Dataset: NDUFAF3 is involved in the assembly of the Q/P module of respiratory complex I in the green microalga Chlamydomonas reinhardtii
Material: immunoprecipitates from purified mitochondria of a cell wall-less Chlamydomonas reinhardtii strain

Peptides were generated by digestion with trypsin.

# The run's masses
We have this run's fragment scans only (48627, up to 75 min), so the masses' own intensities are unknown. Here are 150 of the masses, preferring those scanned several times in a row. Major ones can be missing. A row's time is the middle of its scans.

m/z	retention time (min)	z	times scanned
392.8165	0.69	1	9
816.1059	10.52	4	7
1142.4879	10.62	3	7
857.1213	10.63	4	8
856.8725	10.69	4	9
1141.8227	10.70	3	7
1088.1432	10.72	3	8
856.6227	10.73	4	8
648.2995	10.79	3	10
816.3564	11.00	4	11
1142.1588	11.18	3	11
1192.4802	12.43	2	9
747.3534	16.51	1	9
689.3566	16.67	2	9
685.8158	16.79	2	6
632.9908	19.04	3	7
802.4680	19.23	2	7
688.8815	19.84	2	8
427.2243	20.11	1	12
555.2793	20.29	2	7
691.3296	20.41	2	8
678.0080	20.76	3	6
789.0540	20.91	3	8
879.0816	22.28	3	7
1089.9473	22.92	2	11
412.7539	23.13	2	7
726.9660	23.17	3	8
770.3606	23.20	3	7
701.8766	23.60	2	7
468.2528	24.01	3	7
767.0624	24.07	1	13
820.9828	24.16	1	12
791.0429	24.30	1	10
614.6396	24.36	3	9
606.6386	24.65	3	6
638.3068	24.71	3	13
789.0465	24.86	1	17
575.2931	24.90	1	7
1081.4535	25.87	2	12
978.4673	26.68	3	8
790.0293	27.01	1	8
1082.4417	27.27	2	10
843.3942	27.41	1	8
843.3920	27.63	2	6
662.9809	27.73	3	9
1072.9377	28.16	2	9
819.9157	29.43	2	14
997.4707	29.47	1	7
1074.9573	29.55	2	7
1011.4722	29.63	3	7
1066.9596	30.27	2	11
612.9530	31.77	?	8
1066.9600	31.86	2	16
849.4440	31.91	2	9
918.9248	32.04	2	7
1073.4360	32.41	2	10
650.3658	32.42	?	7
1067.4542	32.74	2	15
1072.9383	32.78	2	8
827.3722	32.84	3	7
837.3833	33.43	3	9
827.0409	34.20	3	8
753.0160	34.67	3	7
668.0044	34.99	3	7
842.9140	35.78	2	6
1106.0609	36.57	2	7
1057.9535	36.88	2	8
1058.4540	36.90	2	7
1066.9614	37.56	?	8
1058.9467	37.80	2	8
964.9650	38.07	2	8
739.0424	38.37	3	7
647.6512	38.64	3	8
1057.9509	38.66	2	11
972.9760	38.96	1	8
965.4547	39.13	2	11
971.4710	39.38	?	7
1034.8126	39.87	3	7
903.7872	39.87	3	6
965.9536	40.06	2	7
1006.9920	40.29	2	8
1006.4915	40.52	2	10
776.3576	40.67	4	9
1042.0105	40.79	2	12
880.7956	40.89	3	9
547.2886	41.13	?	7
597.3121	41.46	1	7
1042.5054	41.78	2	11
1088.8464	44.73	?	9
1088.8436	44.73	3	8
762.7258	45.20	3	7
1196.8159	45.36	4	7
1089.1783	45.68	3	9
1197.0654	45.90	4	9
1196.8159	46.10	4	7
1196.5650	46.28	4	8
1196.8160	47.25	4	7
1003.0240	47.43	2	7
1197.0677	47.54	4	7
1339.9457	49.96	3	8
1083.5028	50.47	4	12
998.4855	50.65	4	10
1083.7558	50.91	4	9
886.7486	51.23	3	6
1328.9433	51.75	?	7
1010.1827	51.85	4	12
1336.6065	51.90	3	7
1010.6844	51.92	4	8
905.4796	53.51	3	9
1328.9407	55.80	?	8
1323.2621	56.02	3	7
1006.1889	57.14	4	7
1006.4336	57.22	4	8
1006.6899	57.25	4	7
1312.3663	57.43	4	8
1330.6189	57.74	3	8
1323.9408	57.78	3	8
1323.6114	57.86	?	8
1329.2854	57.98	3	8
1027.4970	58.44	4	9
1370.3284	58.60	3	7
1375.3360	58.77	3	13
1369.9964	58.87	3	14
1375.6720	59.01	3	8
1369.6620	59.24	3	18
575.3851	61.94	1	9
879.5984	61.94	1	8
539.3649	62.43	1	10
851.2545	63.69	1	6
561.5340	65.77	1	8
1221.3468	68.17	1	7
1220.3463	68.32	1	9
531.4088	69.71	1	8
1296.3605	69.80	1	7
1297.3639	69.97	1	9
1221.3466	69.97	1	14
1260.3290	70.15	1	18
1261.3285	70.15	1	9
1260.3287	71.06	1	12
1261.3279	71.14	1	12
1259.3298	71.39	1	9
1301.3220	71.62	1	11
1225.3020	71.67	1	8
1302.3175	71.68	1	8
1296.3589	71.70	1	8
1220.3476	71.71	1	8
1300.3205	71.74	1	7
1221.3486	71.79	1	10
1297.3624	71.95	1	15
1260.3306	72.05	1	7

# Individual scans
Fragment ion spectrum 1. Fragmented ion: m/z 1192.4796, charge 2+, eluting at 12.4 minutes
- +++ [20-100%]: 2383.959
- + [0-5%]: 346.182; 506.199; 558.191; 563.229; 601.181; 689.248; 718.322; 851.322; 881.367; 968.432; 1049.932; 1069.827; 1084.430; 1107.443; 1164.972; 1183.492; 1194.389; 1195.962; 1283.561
Putative IDs:
#1 GGGGGGYGSGGSSYGSGGGSYGSGGGGGGGR (0.90)
Annotation:
- 2383.959: prec
- 718.322: y10
- 346.182: y4
- 563.229: b8
- 1183.492: prec-H2O++
- 1283.561: y17
- 1049.932: y26++
- 968.432: y12
- 851.322: b12
- 506.199: b7

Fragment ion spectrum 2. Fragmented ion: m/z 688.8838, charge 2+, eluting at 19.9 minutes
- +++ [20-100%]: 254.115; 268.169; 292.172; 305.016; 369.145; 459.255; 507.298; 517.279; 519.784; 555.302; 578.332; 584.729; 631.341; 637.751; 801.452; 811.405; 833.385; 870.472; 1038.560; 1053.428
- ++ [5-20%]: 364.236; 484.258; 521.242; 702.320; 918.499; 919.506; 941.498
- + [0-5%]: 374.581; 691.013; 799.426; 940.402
Putative IDs:
#1 GPLAPAAPAATPAGSK (0.90)
Annotation:
- 1038.560: y12
- 268.169: b3
- 519.784: y12++
- 459.255: y5
- 555.302: y13++
- 578.332: b7
- 870.472: y10
- 631.341: y7
- 507.298: b6
- 941.498: y11
- 918.499: b11
- 799.426: y9

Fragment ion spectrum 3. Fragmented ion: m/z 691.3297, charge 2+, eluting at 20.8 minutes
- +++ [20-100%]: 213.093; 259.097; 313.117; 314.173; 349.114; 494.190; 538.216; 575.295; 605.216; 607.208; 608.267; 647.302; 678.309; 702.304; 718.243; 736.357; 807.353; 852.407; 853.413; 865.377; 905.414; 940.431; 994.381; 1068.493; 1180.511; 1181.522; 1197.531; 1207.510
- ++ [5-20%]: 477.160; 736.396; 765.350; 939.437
Putative IDs:
#1 ALEESNYELEGK (0.90)
Annotation:
- 1068.493: y9
- 1197.531: y10
- 575.295: y5
- 647.302: y11-NH3++
- 314.173: b3
- 852.407: y7
- 494.190: int(ESNY)
- 807.353: b7
- 1180.511: y10-NH3
- 939.437: y8

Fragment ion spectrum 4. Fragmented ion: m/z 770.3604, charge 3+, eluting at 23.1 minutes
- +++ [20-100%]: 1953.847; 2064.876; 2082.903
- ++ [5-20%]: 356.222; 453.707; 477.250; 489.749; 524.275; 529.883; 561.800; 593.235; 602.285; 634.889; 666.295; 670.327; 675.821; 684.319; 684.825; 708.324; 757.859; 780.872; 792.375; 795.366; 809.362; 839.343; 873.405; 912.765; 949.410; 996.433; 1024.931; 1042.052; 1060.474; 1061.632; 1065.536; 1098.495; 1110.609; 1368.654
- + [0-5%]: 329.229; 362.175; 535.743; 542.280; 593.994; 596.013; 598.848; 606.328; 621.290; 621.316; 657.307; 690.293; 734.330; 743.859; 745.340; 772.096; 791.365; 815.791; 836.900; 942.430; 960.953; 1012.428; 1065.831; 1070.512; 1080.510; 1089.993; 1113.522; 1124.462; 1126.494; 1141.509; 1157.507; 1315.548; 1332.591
Putative IDs:
#1 LLEGEDAHLSSSQFSSGSQSSR (0.99)
Annotation:
- 2082.903: y20
- 1953.847: y19
- 2064.876: y20-H2O
- 795.366: y8
- 675.821: b13-NH3++
- 757.859: b14++
- 1098.495: y21++
- 1065.536: b10
- 684.825: b13++ iso1
- 489.749: b9++
- 684.319: b13++
- 356.222: b3
- 708.324: y7
- 792.375: b15-H2O++
- 477.250: y4
- 666.295: y13++
- 524.275: b5-H2O
- 873.405: b17++
- 791.365: y15++
- 621.290: y6
- 657.307: b6
- 1089.993: y21-NH3++
- 535.743: y10++
- 1157.507: y11
- 542.280: b5
- 942.430: y9

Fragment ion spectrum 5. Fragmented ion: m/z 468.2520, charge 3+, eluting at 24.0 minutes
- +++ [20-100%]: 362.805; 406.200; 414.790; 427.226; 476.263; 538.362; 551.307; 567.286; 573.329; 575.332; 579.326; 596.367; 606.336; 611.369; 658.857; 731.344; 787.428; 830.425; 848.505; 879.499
Putative IDs:
#1 SSEALKDVPSLEK (0.90)
Annotation:
- 787.428: y7
- 731.344: b7
- 476.263: y4
- 573.329: y5
- 606.336: y11-NH3++
- 830.425: b8

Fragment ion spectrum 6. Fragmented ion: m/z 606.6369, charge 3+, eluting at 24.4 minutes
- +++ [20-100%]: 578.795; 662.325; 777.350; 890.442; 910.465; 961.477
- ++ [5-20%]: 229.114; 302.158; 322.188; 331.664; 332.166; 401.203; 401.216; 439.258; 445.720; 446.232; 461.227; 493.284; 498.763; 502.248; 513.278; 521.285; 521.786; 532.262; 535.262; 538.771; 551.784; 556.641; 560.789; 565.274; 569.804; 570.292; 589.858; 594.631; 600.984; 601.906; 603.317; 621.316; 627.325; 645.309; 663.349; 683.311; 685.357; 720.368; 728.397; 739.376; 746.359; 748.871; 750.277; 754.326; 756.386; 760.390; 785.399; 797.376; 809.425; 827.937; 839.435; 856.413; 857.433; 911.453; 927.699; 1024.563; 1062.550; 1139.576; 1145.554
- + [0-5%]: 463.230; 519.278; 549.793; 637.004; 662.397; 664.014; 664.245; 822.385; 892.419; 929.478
Putative IDs:
#1 EAAKPASTTALDPNEFR (0.99)
Annotation:
- 662.325: y5
- 777.350: y6
- 910.465: b10-H2O
- 890.442: y7
- 961.477: y8
- 578.795: b12++
- 839.435: b9-H2O
- 748.871: b15++
- 857.433: b9
- 627.325: b13++
- 331.664: y5++
- 322.188: y2
- 1139.576: b12-NH3
- 570.292: b12-NH3++
- 565.274: y4
- 445.720: y7++
- 645.309: y5-NH3
- 401.203: int(TALD)
- 1145.554: y10-H2O
- 521.285: b11++
- 728.397: a8
- 756.386: b8
- 809.425: y15++
- 739.376: b8-NH3
- 911.453: b10-NH3
- 822.385: b16++

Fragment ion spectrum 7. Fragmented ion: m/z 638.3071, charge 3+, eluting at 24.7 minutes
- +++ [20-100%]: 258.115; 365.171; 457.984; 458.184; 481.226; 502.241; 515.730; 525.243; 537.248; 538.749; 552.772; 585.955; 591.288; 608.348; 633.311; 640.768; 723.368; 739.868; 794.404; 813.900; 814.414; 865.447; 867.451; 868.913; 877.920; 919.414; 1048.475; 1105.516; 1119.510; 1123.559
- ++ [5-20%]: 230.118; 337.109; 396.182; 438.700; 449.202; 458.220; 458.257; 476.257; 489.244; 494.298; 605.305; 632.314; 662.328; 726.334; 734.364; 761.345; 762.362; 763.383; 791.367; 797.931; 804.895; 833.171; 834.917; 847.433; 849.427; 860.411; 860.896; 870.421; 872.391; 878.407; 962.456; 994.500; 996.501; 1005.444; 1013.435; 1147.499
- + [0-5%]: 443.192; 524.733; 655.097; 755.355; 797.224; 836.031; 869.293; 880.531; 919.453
Putative IDs:
#1 SAEFRAEQEAADNAYLK (0.99)
Annotation:
- 794.404: y7
- 723.368: y6
- 1119.510: b10
- 591.288: b5
- 608.348: y5
- 865.447: y8
- 919.414: b8
- 1105.516: y10-NH3
- 739.868: y13++
- 1048.475: b9
- 877.920: y15++
- 868.913: y15-H2O++
- 515.730: b9-H2O++
- 552.772: y10-H2O++
- 396.182: b7++
- 791.367: b7
- 804.895: y14-NH3++
- 994.500: y9
- 847.433: y8-H2O
- 662.328: b6
- 494.298: y4
- 632.314: prec-H2O+++
- 524.733: b9++

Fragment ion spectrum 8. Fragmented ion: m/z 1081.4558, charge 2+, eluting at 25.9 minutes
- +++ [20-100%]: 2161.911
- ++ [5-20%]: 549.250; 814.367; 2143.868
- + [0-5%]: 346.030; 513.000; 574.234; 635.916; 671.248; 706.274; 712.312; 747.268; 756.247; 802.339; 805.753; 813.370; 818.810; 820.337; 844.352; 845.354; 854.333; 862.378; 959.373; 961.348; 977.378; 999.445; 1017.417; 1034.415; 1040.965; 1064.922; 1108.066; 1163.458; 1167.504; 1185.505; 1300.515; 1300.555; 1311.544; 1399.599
Putative IDs:
#1 QYANDNGVDGEWTYDDATK (0.99)
Annotation:
- 549.250: y5
- 999.445: y8
- 813.370: y7
- 1185.505: y10
- 706.274: b6
- 862.378: b8
- 1300.515: y11
- 959.373: b9-H2O
- 1017.417: y18++
- 1034.415: b10
- 1167.504: y10-H2O
- 1163.458: b11
- 1399.599: y12
- 712.312: y6
- 844.352: b8-H2O

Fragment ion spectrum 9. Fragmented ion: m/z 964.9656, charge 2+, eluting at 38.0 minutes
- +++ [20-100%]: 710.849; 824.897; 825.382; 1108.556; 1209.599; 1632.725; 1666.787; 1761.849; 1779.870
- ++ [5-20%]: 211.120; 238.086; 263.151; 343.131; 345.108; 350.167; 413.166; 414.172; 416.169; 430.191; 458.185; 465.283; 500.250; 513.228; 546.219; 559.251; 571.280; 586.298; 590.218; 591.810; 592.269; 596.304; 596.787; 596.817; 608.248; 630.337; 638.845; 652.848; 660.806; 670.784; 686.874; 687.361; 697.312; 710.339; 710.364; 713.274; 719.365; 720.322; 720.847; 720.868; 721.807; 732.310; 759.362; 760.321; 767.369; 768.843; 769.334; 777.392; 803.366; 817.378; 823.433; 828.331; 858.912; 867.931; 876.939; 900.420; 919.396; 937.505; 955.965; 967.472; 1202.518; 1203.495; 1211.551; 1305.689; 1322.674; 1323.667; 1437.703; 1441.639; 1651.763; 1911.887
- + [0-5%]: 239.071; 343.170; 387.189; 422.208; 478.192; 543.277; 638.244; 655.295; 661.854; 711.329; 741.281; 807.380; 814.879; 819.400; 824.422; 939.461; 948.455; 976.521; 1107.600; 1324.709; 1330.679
Putative IDs:
#1 IITHPNFNGNTLDNDIM (0.99)
Annotation:
- 1666.787: b15
- 1209.599: b11
- 1779.870: b16
- 1761.849: b16-H2O
- 825.382: b15-NH3++
- 710.849: b13-NH3++
- 824.897: b15-H2O++
- 1108.556: b10
- 596.304: b11-H2O++
- 767.369: b14-H2O++
- 720.322: y6
- 803.366: y7-H2O
- 465.283: b4
- 1323.667: b12 iso1
- 1322.674: b12
- 710.364: b13-H2O++
- 719.365: b13++
- 652.848: b12-H2O++
- 955.965: prec-H2O++
- 596.787: b11-NH3++
- 937.505: b8
- 1437.703: b13
- 823.433: b7
- 590.218: y5-NH3
- 661.854: b12++

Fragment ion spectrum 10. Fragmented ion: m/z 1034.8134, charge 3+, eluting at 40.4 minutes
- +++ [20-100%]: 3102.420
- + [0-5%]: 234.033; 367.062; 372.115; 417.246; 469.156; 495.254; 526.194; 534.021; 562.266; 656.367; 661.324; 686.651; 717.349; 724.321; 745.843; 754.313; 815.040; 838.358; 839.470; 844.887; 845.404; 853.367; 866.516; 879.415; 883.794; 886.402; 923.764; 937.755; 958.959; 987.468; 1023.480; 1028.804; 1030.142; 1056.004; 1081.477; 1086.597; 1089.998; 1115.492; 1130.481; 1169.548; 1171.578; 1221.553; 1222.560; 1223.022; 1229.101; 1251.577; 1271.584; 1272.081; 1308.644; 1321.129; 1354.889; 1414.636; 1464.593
Putative IDs:
#1 FWEVVSDEHGIDPTGTYHGDSDLQLER (0.90)
Annotation:
- 3102.420: prec
- 923.764: y25+++
- 1028.804: prec-H2O+++
- 987.468: y18++
- 1056.004: y19++
- 717.349: y12++
- 1414.636: b12
- 844.887: y15++
- 1169.548: y10
- 958.959: y17++
- 661.324: b5
- 1221.553: y22++
- 1223.022: b22++
- 417.246: y3
- 745.843: y13++
- 562.266: b4

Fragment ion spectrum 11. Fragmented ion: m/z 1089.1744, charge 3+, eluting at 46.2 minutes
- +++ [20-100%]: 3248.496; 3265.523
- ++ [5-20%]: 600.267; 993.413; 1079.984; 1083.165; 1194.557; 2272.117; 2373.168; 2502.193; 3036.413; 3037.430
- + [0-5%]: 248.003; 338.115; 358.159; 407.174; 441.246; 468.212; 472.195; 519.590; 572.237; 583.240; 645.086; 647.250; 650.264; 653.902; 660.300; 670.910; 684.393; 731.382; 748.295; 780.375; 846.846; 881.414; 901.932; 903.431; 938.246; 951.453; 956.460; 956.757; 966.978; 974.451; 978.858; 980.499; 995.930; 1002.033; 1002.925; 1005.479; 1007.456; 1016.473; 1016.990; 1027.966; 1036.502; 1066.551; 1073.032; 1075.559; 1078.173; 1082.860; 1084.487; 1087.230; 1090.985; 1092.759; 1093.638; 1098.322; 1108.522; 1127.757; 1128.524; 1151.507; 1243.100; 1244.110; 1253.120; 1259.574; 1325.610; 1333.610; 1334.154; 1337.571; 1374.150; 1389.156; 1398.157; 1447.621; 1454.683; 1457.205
Putative IDs:
#1 DIENQYETQITQ(+0.98)IEHEVSSSGQEVQSSAK (0.80)
#2 something unlisted (0.20)
Annotation:
- 3037.430: y27
- 1083.165: prec-H2O+++
- 1194.557: y12
- 993.413: b8
- 600.267: b5
- 1079.984: b18++
- 1333.610: y24++
- 583.240: b5-NH3
- 358.159: b3
- 1007.456: y19-H2O++
- 1016.473: y19++
- 1454.683: y26++
- 1073.032: y20++
- 1027.966: b17-NH3++
- 1259.574: b22++
- 780.375: y15++
- 1389.156: y25-NH3++
- 1128.524: y21-NH3++
- 1243.100: y23-H2O++
- 472.195: b4
- 1447.621: b12-NH3

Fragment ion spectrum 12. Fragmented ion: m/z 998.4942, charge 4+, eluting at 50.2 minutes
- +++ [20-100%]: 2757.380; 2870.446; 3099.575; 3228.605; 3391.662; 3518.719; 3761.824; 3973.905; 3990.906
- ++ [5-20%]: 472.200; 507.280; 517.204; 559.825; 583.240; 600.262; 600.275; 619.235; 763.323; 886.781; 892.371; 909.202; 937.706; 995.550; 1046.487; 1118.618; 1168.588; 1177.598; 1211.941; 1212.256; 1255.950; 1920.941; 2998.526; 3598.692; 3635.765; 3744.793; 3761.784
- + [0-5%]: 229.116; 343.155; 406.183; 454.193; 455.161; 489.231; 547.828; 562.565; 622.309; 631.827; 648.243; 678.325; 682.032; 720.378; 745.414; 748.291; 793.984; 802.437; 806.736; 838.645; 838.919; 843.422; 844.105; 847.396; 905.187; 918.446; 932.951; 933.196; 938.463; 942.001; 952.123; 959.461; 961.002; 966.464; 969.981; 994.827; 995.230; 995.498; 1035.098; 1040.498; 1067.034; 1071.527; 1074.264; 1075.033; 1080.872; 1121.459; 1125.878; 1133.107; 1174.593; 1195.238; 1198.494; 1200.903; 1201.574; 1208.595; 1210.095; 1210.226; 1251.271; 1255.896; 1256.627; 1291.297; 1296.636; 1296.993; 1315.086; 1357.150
Putative IDs:
#1 DIENQYETQITQIEHEVSSSGQEVQSSAKEVTQLR (0.90)
Annotation:
- 3391.662: y30
- 3990.906: prec
- 3228.605: y29
- 3099.575: y28
- 2870.446: y26
- 2757.380: y25
- 2998.526: y27
- 600.262: b5
- 763.323: b6
- 583.240: b5-NH3
- 1920.941: y18
- 1211.941: y32+++
- 3744.793: y33-H2O
- 1118.618: y10
- 892.371: b7
- 909.202: y32++++
- 472.200: b4
- 843.422: y23+++
- 229.116: b2
- 961.002: y18++
- 1075.033: y20++
- 745.414: y6
- 1315.086: b23-NH3++
- 454.193: b4-H2O
- 1121.459: b9

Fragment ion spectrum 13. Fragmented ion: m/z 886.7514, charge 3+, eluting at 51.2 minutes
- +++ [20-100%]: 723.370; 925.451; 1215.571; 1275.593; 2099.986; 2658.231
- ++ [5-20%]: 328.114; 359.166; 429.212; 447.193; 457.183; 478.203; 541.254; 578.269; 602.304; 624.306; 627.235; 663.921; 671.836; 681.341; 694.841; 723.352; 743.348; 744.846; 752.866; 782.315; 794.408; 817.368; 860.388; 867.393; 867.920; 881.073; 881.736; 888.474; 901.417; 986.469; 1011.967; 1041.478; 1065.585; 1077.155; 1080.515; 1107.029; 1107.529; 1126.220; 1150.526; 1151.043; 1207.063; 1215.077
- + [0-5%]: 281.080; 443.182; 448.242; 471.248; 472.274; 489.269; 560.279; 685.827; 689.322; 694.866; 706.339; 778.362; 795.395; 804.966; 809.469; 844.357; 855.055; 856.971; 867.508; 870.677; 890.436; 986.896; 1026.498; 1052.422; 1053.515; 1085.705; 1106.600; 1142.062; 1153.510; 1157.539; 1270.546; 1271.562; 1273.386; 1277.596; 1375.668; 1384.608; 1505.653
Putative IDs:
#1 TQESLEEGC(+57.02)KLIDETMASFQDVK (0.99)
Annotation:
- 2658.231: prec
- 2099.986: y18
- 1275.593: b11
- 723.370: y6
- 925.451: y8
- 794.408: y7
- 1107.529: y19++ iso1
- 817.368: b7
- 867.393: b15++
- 743.348: b13-H2O++
- 1150.526: y20++
- 1215.077: y21++
- 1107.029: y19++
- 1011.967: b18++
- 578.269: y10++
- 694.841: b12++
- 1041.478: y18-H2O++
- 541.254: b5-H2O
- 881.073: prec-NH3+++
- 471.248: y4-H2O
- 706.339: y6-NH3
- 685.827: b12-H2O++
- 1026.498: y9
- 489.269: y4
- 1270.546: y11

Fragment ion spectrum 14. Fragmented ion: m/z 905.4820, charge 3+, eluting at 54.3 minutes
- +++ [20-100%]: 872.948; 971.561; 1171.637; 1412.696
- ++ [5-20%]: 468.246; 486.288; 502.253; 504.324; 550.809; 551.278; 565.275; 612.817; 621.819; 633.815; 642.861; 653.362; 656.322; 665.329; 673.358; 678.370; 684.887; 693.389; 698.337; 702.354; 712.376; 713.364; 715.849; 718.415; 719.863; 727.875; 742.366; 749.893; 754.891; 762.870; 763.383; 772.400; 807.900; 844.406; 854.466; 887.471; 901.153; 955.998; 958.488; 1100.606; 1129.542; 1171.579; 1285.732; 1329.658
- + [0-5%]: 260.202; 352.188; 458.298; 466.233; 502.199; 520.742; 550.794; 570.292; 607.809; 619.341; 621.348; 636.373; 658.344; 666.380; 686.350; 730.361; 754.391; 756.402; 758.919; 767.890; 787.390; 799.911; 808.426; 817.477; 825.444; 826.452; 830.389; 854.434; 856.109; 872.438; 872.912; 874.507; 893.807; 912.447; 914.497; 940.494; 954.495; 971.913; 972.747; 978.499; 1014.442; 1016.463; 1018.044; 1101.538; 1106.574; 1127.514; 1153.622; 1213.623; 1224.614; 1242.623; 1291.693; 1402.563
Putative IDs:
#1 IASGEEKELGDISTLAEPGVVDMLIK (0.99)
Annotation:
- 971.561: y9
- 1412.696: b14-H2O
- 1171.637: y11
- 1100.606: y10
- 656.322: b13-H2O++
- 718.415: y6
- 844.406: b8
- 1129.542: b11
- 698.337: b7-NH3
- 693.389: y13++
- 763.383: b15-H2O++
- 807.900: b16++
- 1329.658: b13
- 486.288: y9++
- 565.275: b11++
- 684.887: y13-NH3++
- 468.246: int(PGVVD)
- 504.324: y4
- 715.849: b14++
- 772.400: b15++
- 621.819: b12++
- 550.809: y10++
- 665.329: b13++
- 612.817: b12-H2O++
- 1171.579: b23++
- 642.861: y12++
- 619.341: y5
- 1242.623: b12
- 260.202: y2
- 874.507: y8
- 1101.538: a11
- 1153.622: y11-H2O
- 872.438: b17++
- 912.447: b18-NH3++
- 1224.614: b12-H2O
- 1213.623: y23-NH3++
- 817.477: y7

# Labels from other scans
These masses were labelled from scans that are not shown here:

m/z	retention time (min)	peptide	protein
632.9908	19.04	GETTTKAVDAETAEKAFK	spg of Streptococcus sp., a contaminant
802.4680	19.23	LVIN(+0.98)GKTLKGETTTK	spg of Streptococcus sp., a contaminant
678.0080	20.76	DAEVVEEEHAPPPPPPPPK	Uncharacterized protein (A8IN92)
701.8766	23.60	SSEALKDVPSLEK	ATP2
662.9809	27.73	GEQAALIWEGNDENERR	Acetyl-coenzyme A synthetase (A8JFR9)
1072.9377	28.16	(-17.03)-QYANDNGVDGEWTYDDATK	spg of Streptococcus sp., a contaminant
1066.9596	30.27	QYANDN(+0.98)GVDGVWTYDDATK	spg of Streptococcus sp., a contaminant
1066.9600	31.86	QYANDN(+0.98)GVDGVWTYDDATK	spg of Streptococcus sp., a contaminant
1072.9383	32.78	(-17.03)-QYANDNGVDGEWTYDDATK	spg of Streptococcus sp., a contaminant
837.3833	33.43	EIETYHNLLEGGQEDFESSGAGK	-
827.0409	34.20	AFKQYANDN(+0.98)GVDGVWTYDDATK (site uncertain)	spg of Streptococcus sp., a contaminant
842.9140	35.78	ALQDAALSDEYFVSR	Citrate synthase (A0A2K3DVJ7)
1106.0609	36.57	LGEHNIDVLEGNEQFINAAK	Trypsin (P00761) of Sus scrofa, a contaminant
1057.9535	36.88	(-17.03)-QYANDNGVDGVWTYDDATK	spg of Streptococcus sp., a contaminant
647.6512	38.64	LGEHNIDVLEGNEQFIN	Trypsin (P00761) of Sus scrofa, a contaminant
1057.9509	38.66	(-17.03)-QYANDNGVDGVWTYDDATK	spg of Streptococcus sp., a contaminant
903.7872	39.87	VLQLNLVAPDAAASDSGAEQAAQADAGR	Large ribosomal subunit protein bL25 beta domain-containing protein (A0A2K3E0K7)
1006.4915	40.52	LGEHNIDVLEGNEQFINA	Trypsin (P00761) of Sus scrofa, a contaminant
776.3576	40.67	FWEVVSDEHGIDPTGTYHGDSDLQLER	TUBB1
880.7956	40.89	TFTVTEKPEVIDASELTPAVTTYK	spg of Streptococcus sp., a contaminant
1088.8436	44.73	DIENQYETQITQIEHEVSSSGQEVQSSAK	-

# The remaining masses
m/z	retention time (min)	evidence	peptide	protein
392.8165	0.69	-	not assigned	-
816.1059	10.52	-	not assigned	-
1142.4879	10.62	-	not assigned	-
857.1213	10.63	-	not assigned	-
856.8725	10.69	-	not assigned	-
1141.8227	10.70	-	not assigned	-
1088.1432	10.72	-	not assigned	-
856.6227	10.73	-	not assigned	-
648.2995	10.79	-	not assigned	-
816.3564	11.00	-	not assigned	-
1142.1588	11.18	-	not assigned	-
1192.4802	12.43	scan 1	GGGGGGYGSGGSSYGSGGGSYGSGGGGGGGR	-
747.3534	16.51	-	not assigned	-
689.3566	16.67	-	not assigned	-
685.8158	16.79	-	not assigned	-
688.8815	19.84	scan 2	GPLAPAAPAATPAGSK	Uncharacterized protein (A0A2K3DM91)
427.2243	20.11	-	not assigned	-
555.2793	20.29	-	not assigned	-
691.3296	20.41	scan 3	ALEESNYELEGK	-
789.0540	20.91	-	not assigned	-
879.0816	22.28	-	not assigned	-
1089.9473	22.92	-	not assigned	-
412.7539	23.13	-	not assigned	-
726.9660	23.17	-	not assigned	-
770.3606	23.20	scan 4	LLEGEDAHLSSSQFSSGSQSSR	-
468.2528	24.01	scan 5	SSEALKDVPSLEK	ATP2
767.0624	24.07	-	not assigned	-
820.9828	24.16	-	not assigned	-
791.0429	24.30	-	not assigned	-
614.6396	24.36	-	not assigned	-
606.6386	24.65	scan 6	EAAKPASTTALDPNEFR	FAD-binding FR-type domain-containing protein (A0A2K3D8R9)
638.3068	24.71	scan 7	SAEFRAEQEAADNAYLK	Asa1
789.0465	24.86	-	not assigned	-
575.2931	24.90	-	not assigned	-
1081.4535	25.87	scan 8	QYANDNGVDGEWTYDDATK	spg of Streptococcus sp., a contaminant
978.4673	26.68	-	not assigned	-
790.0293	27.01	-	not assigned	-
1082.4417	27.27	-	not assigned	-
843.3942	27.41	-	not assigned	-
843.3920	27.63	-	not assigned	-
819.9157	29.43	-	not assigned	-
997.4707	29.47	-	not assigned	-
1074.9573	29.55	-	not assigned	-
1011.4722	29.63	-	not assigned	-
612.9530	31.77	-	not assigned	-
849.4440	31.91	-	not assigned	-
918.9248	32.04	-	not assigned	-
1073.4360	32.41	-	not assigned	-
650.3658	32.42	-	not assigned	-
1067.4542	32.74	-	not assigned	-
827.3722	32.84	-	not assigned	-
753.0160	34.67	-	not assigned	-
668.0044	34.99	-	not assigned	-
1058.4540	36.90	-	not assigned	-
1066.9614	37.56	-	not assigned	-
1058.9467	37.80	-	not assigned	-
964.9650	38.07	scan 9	IITHPNFNGNTLDNDIM	Trypsin (P00761) of Sus scrofa, a contaminant
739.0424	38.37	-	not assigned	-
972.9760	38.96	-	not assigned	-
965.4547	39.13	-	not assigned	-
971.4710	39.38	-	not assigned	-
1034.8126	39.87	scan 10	FWEVVSDEHGIDPTGTYHGDSDLQLER	TUBB1
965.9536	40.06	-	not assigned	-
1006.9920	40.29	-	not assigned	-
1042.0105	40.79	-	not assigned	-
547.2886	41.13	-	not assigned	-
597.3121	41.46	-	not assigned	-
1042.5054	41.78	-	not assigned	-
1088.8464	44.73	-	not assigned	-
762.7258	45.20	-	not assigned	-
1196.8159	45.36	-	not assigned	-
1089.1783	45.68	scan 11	DIENQYETQITQ(+0.98)IEHEVSSSGQEVQSSAK (uncertain)	-
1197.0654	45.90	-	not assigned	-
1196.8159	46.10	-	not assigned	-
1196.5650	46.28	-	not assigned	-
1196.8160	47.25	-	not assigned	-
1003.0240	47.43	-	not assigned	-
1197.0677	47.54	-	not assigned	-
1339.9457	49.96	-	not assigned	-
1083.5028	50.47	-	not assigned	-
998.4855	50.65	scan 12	DIENQYETQITQIEHEVSSSGQEVQSSAKEVTQLR	-
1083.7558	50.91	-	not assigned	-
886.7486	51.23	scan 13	TQESLEEGC(+57.02)KLIDETMASFQDVK	Succinate dehydrogenase [ubiquinone] flavoprotein subunit, mitochondrial (A8HP06)
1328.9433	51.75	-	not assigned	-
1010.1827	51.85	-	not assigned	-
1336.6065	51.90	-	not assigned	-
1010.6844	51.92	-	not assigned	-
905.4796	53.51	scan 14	IASGEEKELGDISTLAEPGVVDMLIK	Acetyl-coenzyme A synthetase (A8JFR9)
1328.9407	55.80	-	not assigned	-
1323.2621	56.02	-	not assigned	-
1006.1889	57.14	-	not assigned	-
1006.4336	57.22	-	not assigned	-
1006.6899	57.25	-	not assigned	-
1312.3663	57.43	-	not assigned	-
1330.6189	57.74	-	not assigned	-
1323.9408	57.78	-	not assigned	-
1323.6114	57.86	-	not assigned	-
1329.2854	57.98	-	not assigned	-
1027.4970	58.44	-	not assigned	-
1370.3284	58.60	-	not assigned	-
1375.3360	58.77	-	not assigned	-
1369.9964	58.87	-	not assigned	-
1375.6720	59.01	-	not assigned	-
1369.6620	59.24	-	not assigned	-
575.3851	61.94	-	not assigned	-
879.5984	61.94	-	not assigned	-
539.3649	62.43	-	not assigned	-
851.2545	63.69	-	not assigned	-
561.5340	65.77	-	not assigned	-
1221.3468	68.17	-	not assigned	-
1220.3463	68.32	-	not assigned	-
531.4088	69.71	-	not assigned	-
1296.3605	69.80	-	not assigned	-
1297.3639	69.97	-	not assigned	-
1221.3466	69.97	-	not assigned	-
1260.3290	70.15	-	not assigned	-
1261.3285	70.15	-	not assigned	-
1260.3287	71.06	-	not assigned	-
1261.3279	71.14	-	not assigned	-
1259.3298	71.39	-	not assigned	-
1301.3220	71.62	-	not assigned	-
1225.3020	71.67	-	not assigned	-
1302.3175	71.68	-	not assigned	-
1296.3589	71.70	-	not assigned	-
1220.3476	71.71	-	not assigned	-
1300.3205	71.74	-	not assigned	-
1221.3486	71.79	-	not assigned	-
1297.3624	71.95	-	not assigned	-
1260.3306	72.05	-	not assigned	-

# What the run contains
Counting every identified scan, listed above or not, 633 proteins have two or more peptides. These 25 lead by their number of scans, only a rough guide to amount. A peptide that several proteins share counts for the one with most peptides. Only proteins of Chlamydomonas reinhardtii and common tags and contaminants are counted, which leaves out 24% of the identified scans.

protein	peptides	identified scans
Immunoglobulin G-binding protein G (spg, P06654, Streptococcus sp.), a common contaminant	45	545
Acetyl-coenzyme A synthetase (CHLRE_07g353450v5, A8JFR9)	31	154
Trypsin (P00761, Sus scrofa), a common contaminant	17	139
ATP synthase subunit beta, mitochondrial (ATP2, P38482)	32	126
ATP synthase subunit alpha (atpA, Q96550)	26	125
2-oxoglutarate dehydrogenase, mitochondrial (CHLRE_12g537200v5, A0A2K3D581)	30	113
AAA+ ATPase domain-containing protein (CHLRE_03g144967v5, A0A2K3DV76)	28	100
Aconitate hydratase, mitochondrial (CHLRE_01g042750v5, A0A2K3E7I5)	34	93
ADP,ATP carrier protein (ABT, P27080)	18	89
ATP syntase-associated protein ASA1 (Asa1, Q85KI7)	26	71
thioredoxin-dependent peroxiredoxin (CHLRE_17g743897v5, A0A2K3CRX7)	19	70
Tubulin beta-1/beta-2 chain (TUBB1, P04690)	17	68
Albumin (ALB, P02769, Bos taurus), a common contaminant	29	61
Uncharacterized protein (CHLRE_09g393200v5, A0A2K3DDD4)	25	58
Serine hydroxymethyltransferase (shmt, Q8W4V3)	22	58
Malate synthase (MS1, Q6X898)	15	45
Citrate synthase (CHLRE_03g149100v5, A0A2K3DVJ7)	14	41
Tubulin alpha-1 chain (TUBA1, P09204)	12	40
S-adenosylmethionine synthase (METM, A8HYU5)	13	39
Methyltransferase (CHLRE_12g500500v5, A0A2K3D3B1)	11	39
Elongation factor Tu (CHLRE_06g259150v5, A0A2K3DML6)	15	34
fumarate hydratase (CHLRE_06g254400v5, A8HYA9)	17	31
Uncharacterized protein (CHLRE_13g581600v5, A8HTX7)	17	31
Uncharacterized protein (CHLRE_09g415550v5, A8J4Z4)	14	30
F-ATPase gamma subunit (CHLRE_15g635850v5, A0A2K3CWG2)	14	30